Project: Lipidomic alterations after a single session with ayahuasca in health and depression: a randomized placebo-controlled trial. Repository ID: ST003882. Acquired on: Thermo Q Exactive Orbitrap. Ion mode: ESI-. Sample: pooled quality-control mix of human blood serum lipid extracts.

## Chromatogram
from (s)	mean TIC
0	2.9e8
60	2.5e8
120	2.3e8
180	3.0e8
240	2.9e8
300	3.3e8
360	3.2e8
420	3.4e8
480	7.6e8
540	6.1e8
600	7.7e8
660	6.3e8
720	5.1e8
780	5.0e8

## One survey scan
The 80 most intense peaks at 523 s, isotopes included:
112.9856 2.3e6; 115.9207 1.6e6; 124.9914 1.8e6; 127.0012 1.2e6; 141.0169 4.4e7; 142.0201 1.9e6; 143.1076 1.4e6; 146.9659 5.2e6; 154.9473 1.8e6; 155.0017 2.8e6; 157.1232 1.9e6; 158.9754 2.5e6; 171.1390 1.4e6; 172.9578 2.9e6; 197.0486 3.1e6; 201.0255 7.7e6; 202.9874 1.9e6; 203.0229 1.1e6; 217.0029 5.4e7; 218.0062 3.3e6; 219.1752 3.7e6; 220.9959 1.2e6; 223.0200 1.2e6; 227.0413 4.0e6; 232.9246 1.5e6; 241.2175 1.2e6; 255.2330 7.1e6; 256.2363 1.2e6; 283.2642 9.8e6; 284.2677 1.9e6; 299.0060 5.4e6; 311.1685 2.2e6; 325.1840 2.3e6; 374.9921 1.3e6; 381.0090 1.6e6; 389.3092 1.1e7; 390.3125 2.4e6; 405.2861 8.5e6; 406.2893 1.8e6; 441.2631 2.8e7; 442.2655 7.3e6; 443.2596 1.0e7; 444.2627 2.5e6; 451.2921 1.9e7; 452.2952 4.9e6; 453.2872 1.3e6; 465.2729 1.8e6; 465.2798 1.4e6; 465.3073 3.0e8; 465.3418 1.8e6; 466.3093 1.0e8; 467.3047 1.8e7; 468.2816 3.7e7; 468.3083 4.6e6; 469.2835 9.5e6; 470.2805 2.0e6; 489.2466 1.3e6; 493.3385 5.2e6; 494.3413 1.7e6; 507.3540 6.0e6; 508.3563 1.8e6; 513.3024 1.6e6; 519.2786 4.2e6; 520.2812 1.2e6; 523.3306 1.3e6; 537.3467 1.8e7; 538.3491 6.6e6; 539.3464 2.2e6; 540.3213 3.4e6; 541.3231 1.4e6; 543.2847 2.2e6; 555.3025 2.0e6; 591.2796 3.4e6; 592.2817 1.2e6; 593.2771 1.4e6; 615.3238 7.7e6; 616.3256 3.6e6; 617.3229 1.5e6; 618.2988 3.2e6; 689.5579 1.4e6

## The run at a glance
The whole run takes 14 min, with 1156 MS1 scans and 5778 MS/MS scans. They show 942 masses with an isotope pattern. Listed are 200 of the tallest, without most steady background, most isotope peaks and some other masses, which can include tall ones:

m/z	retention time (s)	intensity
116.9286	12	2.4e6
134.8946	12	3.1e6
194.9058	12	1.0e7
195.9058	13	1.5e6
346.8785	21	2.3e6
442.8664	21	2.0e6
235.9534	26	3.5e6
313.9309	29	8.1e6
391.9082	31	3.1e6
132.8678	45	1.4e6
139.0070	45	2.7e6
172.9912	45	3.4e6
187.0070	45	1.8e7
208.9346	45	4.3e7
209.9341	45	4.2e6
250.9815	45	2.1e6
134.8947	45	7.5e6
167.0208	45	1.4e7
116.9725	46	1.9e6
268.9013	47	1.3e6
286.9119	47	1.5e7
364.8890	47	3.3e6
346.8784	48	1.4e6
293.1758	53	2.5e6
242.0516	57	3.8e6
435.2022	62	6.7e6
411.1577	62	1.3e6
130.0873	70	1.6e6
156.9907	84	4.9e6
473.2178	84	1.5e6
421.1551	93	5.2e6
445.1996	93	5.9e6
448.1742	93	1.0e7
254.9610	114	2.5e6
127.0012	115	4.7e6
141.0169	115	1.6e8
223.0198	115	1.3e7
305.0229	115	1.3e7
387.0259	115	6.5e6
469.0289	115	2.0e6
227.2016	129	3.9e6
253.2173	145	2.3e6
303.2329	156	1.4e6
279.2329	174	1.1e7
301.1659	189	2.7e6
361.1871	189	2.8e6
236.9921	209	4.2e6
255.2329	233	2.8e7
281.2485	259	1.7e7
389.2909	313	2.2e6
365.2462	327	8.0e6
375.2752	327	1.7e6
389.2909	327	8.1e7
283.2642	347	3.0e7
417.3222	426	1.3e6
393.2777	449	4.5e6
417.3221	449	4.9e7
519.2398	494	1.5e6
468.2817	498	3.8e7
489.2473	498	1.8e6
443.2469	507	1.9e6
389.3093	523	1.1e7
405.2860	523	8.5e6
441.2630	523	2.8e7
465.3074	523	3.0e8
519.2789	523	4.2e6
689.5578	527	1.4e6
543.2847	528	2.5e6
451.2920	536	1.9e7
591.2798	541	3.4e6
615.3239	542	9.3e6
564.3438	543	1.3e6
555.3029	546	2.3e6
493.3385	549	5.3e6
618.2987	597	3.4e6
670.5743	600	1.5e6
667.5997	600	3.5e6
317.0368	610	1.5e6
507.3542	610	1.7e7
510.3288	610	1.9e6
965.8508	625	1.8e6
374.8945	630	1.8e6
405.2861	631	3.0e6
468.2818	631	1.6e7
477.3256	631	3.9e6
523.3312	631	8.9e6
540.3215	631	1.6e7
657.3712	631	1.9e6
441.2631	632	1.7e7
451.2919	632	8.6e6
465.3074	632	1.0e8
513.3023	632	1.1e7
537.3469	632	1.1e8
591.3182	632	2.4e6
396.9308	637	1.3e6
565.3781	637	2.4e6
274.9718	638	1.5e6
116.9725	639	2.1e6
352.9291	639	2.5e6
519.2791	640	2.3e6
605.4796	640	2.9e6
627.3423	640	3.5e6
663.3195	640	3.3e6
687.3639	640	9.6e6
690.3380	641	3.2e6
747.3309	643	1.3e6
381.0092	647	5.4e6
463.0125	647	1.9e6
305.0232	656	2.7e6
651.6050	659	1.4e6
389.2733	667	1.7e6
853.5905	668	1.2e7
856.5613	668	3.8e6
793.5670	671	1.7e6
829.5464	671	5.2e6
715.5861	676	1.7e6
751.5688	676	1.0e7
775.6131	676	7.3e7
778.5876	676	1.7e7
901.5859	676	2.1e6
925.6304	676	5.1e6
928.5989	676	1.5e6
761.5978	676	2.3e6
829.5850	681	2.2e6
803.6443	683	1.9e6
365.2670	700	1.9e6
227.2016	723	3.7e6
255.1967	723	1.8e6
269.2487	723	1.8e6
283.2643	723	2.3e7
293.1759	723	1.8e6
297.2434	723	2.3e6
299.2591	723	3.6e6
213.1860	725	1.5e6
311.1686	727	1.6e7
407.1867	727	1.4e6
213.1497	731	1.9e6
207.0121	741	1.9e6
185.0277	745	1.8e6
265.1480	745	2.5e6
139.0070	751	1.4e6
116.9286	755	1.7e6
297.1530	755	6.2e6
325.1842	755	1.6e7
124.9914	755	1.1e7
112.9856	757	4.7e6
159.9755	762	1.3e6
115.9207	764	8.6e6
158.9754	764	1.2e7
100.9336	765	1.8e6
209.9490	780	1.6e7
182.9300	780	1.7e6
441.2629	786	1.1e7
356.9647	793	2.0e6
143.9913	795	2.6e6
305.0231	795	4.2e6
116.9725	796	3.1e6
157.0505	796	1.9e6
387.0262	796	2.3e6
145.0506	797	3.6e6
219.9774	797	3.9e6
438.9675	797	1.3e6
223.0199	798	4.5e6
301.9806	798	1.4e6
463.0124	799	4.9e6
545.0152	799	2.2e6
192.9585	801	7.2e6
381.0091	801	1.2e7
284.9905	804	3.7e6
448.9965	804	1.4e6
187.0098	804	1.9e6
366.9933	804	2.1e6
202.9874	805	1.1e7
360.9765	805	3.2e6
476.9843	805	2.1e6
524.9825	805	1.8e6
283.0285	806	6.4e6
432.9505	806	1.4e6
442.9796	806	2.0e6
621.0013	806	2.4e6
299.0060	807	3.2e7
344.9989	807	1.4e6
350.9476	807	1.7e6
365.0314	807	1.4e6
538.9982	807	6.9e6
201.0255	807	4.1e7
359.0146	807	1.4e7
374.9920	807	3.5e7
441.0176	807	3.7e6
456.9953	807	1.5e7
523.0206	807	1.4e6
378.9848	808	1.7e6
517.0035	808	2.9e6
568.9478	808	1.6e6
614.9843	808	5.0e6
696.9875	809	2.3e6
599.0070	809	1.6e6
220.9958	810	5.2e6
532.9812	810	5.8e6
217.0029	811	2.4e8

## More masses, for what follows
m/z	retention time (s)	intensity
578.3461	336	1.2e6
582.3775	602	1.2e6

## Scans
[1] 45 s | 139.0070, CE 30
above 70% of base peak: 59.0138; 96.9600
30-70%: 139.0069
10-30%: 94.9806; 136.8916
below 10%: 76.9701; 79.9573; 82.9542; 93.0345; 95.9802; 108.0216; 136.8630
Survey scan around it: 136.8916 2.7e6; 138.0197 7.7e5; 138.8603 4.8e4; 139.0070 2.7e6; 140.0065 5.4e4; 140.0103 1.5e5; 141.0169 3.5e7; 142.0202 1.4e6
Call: Likely formula C3H8O4S ([M-H]-, ion C3H7O4S-).
Fragment ions:
139.0069 = C3H7O4S- precursor
96.9600 = HO4S- loss of C3H6
94.9806 = CH3O3S- loss of C2H4O
59.0138 = C2H3O2- loss of CH4O2S

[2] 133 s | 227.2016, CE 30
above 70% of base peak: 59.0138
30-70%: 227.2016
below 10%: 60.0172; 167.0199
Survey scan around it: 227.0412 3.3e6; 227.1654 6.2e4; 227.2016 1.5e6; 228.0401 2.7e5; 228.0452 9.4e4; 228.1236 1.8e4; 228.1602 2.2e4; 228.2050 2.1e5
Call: Likely formula C14H28O2 ([M-H]-, ion C14H27O2-). Class: Fatty Acyls.
Ranked candidates for C14H28O2 [M-H]-:
Dodecyl acetate, CCCCCCCCCCCCOC(C)=O: 0.45
other: 0.55
Fragment ions:
227.2016 = C14H27O2- precursor
59.0138 = C2H3O2- loss of C12H24

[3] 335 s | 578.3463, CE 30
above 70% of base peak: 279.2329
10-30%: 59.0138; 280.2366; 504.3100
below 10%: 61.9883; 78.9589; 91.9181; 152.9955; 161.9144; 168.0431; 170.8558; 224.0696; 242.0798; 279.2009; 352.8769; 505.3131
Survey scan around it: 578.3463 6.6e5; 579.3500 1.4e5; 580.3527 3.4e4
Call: Likely the lipid LPC 18:2 (C26H50NO7P, [M+CH3COO]-).
Fragment ions:
504.3100 = C25H47NO7P- loss of C3H6O2
279.2329 = C18H31O2-
224.0696 = C7H15NO5P-
59.0138 = C2H3O2-

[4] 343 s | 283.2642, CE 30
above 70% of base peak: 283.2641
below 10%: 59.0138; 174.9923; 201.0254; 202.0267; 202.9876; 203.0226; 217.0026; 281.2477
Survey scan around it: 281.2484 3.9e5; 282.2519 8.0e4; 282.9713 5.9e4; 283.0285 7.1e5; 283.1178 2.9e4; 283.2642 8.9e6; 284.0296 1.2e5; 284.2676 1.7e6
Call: Likely formula C18H36O2 ([M-H]-, ion C18H35O2-).

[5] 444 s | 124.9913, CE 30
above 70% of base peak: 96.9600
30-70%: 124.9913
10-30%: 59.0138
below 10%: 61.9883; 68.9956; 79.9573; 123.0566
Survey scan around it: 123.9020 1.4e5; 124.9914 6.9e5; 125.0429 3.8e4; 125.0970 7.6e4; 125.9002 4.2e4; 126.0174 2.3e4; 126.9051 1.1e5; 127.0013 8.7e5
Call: Likely Ethyl sulfate, CCOS(=O)(=O)O (C2H6O4S, [M-H]-). Class: Organic sulfuric acids and derivatives.
Ranked candidates for C2H6O4S [M-H]-:
Ethyl sulfate, CCOS(=O)(=O)O: 0.88
other: 0.12
Fragment ions:
124.9913 = C2H5O4S- precursor
96.9600 = HO4S- hydrogen sulfate
59.0138 = C2H3O2- loss of H2O2S

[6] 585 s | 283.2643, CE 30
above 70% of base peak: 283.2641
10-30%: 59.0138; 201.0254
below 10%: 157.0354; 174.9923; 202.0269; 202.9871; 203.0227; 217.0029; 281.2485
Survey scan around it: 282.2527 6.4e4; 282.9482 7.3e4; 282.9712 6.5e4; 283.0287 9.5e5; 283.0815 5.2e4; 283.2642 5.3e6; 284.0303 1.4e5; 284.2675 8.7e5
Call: Likely formula C18H36O2 ([M-H]-, ion C18H35O2-).

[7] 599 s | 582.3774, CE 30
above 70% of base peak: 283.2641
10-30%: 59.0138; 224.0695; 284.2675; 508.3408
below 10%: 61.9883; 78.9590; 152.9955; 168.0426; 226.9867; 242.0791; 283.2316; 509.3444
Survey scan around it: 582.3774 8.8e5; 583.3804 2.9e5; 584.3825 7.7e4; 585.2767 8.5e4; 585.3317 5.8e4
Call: LPC 18:0, C26H54NO7P, [M+CH3COO]- (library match). The spectrum gives chain length, not branching or attachment site.
Fragment ions:
508.3408 = C25H51NO7P- loss of C3H6O2
283.2641 = C18H35O2-
242.0791 = C7H17NO6P-
224.0695 = C7H15NO5P-
168.0426 = C4H11NO4P-
152.9955 = C3H6O5P-
78.9590 = O3P-

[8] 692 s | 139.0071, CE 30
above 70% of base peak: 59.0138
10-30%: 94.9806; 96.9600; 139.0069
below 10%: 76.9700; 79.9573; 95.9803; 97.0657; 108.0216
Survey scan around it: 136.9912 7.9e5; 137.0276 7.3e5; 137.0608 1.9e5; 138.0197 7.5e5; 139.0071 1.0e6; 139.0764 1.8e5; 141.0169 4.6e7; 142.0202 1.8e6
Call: Likely formula C3H8O4S ([M-H]-, ion C3H7O4S-).
Fragment ions:
139.0069 = C3H7O4S- precursor
96.9600 = HO4S- loss of C3H6
94.9806 = CH3O3S- loss of C2H4O
59.0138 = C2H3O2- loss of CH4O2S

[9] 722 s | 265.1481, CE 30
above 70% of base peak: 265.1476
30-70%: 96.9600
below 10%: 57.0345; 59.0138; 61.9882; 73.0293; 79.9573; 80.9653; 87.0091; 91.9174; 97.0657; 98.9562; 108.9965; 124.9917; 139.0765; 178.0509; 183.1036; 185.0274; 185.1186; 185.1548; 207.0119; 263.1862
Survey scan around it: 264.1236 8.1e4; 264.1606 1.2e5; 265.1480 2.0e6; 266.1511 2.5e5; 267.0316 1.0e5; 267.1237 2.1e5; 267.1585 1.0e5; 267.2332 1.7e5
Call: Tentatively Dodecyl sulfate, CCCCCCCCCCCCOS(=O)(=O)O or a related isomer (C12H26O4S, [M-H]-). Class: Organic sulfuric acids and derivatives.
Fragment ions:
265.1476 = C12H25O4S- precursor
96.9600 = HO4S- loss of C12H24
80.9653 = HO3S- loss of C12H24O
59.0138 = C2H3O2-

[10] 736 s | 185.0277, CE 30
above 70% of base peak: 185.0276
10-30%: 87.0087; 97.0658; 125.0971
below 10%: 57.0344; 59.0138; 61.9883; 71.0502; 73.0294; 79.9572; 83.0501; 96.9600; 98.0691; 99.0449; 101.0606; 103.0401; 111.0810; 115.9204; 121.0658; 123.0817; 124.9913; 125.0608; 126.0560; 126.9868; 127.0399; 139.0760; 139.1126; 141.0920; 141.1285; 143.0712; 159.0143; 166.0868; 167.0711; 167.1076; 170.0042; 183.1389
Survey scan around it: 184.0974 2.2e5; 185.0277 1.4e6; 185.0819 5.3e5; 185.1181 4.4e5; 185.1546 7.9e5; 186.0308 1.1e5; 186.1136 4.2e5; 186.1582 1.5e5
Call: Likely formula C8H10O3S ([M-H]-, ion C8H9O3S-).
Ranked candidates for C8H10O3S [M-H]-:
4-ethylphenylsulfonic acid, CCc1ccc(S(=O)(=O)O)cc1: 0.10
2,4-Dimethylbenzenesulfonic acid, Cc1ccc(S(=O)(=O)O)c(C)c1: 0.04
other: 0.86
Fragment ions:
185.0276 = C8H9O3S- precursor
127.0399 = C6H7O3- loss of C2H2S
121.0658 = C8H9O- loss of O2S
103.0401 = C4H7O3- loss of C4H2S
99.0449 = C5H7O2- loss of C3H2OS
97.0658 = C6H9O- loss of C2O2S
87.0087 = C3H3O3- loss of C5H6S
83.0501 = C5H7O- loss of C3H2O2S
73.0294 = C3H5O2- loss of C5H4OS
59.0138 = C2H3O2- loss of C6H6OS
57.0344 = C3H5O- loss of C5H4O2S

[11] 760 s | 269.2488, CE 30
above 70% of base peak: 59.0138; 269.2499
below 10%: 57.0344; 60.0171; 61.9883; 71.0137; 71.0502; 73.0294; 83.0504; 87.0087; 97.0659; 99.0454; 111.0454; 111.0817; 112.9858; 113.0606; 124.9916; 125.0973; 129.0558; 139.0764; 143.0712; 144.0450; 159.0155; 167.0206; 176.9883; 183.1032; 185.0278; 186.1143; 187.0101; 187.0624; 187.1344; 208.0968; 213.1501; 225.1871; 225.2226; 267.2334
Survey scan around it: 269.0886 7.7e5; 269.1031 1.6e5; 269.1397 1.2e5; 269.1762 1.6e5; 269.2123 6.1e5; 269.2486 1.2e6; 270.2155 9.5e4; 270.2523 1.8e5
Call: Likely formula C17H34O2 ([M-H]-, ion C17H33O2-). The spectrum may be mixed.
Ranked candidates for C17H34O2 [M-H]-:
Isopropyl myristate, CCCCCCCCCCCCCC(=O)OC(C)C: 0.08
Pentadecyl acetate, CCCCCCCCCCCCCCCOC(C)=O: 0.03
other: 0.89
Fragment ions:
269.2499 = C17H33O2- precursor
225.2226 = C15H29O- loss of C2H4O
97.0659 = C6H9O- loss of C11H24O
59.0138 = C2H3O2-
57.0344 = C3H5O-

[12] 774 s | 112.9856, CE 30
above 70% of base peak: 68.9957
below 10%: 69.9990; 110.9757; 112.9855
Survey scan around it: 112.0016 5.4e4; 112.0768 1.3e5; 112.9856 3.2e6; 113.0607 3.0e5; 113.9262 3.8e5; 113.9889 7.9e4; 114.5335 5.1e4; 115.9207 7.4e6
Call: Likely formula C2HF3O2 ([M-H]-, ion C2F3O2-).
Ranked candidates for C2HF3O2 [M-H]-:
Trifluoroacetic acid, O=C(O)C(F)(F)F: 0.48
2,2-difluoro-2-hydroxyacetyl fluoride, O=C(F)C(O)(F)F: 0.10
difluoromethyl carbonofluoridate, O=C(F)OC(F)F: 0.05
other: 0.37
Fragment ions:
112.9855 = C2F3O2- precursor
68.9957 = CF3- loss of CO2

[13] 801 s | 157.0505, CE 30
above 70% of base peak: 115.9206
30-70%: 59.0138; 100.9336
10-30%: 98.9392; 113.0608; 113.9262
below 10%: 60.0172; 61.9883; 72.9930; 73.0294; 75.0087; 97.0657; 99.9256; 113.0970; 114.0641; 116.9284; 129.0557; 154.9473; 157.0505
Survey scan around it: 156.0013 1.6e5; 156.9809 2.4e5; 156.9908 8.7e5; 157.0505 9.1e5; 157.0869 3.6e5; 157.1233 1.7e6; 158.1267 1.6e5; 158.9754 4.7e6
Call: Likely formula C7H10O4 ([M-H]-, ion C7H9O4-). Some main peaks are unassigned, so the spectrum may be mixed. The spectrum may be mixed.

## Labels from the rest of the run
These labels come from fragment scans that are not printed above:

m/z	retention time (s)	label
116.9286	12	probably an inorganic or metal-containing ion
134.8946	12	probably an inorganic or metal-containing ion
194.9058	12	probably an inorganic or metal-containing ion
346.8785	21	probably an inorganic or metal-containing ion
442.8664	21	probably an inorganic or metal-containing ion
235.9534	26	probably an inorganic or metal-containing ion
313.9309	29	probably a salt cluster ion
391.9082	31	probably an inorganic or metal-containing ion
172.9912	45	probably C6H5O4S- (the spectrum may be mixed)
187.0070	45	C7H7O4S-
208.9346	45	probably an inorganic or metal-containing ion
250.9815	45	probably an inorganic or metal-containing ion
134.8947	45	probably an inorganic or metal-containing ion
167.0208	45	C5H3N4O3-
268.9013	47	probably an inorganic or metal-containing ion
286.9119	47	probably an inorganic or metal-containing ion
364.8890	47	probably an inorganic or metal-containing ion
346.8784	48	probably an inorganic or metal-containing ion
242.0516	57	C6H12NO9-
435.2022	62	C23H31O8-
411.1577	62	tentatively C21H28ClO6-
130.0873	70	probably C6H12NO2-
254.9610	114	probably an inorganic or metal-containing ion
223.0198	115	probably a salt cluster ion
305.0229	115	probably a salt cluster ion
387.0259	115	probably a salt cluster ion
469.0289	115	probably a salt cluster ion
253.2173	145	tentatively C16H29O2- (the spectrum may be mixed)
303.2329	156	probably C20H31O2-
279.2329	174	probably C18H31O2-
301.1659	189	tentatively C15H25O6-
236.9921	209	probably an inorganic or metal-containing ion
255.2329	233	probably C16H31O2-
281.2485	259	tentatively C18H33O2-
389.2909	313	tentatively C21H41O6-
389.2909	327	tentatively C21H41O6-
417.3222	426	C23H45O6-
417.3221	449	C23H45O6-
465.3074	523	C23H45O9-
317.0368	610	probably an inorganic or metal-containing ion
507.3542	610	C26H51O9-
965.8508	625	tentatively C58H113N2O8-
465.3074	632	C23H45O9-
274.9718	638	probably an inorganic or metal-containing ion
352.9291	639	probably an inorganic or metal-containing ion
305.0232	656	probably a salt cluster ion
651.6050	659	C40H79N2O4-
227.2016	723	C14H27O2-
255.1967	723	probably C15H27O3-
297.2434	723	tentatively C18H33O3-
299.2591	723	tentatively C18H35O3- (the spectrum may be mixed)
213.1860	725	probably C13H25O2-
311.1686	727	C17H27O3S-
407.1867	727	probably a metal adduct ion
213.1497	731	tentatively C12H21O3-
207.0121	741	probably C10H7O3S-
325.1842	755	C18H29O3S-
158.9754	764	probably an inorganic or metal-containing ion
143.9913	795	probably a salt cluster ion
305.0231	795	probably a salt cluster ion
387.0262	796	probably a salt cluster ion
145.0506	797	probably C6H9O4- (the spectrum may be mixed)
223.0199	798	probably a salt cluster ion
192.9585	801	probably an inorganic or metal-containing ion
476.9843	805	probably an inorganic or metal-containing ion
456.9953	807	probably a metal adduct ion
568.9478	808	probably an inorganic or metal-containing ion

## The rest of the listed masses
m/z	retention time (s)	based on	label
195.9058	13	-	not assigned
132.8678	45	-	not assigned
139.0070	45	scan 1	probably C3H8O4S [M-H]-
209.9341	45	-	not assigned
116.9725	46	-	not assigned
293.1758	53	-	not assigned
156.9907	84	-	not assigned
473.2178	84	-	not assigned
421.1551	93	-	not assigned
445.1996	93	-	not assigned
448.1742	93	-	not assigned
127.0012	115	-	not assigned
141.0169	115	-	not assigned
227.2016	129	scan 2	probably C14H28O2 [M-H]-
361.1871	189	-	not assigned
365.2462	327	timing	probably [M+Cl]- of the molecule that gives 389.2909 (tentatively C19H38O4)
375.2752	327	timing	probably [M+HCOO]- of the molecule that gives 389.2909 (tentatively C19H38O4)
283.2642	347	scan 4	probably C18H36O2 [M-H]-
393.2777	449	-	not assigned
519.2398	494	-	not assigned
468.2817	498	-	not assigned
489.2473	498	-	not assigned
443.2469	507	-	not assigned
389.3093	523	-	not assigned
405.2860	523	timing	probably [M-H]- of the molecule that gives 465.3074 (C21H42O7)
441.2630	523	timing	probably [M+Cl]- of the molecule that gives 465.3074 (C21H42O7)
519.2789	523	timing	probably [M+CF3COO]- of the molecule that gives 465.3074 (C21H42O7)
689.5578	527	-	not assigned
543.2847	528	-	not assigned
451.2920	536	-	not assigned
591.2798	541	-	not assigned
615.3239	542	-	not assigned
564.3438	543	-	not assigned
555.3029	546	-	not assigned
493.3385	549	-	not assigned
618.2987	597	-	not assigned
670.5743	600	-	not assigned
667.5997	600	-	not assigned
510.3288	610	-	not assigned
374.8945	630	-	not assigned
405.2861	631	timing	probably [M-H]- of the molecule that gives 465.3074 (C21H42O7)
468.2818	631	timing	probably [M+NO3]- of the molecule that gives 465.3074 (C21H42O7)
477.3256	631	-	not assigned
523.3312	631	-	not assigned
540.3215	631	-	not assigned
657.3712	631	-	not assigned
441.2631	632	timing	probably [M+Cl]- of the molecule that gives 465.3074 (C21H42O7)
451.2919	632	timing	probably [M+HCOO]- of the molecule that gives 465.3074 (C21H42O7)
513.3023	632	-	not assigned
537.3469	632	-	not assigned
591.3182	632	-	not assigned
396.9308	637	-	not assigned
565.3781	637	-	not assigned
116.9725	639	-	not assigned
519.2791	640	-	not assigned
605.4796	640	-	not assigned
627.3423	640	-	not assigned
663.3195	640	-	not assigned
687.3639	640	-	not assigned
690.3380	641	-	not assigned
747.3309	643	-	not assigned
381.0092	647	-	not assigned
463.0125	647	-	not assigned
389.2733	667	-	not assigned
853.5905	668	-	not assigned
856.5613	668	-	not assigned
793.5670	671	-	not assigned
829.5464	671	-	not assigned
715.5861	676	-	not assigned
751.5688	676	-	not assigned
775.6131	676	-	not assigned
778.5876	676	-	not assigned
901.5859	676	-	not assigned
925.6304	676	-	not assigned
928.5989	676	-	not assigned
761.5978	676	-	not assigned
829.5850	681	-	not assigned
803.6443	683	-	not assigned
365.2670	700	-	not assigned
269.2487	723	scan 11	probably C17H34O2 [M-H]- (the spectrum may be mixed)
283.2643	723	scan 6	probably C18H36O2 [M-H]-
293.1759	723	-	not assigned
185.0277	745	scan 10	probably C8H10O3S [M-H]-
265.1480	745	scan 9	tentatively Dodecyl sulfate or an isomer, C12H26O4S [M-H]-, usually a lab contaminant
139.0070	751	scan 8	probably C3H8O4S [M-H]-
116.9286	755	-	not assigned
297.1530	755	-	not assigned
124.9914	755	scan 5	likely Ethyl sulfate, C2H6O4S [M-H]-
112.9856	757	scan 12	probably C2HF3O2 [M-H]-
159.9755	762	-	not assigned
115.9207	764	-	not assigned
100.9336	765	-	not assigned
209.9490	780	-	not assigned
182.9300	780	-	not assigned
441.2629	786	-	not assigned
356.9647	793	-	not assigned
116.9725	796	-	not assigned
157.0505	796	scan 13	probably C7H10O4 [M-H]- (the spectrum may be mixed)
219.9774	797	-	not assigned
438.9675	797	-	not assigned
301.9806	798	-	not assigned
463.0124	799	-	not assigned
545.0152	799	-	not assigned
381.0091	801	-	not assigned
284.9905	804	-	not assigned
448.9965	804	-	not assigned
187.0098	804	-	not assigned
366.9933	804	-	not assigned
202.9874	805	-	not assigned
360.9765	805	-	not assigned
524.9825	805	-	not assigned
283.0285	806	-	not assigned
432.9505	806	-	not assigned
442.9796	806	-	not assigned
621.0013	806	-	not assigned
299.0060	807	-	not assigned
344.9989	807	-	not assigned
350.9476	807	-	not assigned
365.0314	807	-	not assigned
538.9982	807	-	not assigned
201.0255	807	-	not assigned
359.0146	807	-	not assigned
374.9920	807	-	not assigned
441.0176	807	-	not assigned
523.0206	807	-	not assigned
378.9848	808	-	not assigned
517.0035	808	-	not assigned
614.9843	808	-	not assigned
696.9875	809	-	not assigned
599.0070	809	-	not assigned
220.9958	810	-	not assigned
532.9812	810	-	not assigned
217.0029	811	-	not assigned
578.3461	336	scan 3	likely LPC 18:2, C26H50NO7P [M+CH3COO]-
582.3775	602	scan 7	putatively LPC 18:0, C26H54NO7P [M+CH3COO]-

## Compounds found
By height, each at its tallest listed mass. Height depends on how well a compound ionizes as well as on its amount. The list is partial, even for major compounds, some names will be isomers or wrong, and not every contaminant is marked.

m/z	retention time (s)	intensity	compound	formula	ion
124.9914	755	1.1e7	likely Ethyl sulfate	C2H6O4S	[M-H]-
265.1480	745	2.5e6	tentatively Dodecyl sulfate or an isomer, usually a lab contaminant	C12H26O4S	[M-H]-
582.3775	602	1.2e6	putatively LPC 18:0	C26H54NO7P	[M+CH3COO]-
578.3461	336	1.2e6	likely LPC 18:2	C26H50NO7P	[M+CH3COO]-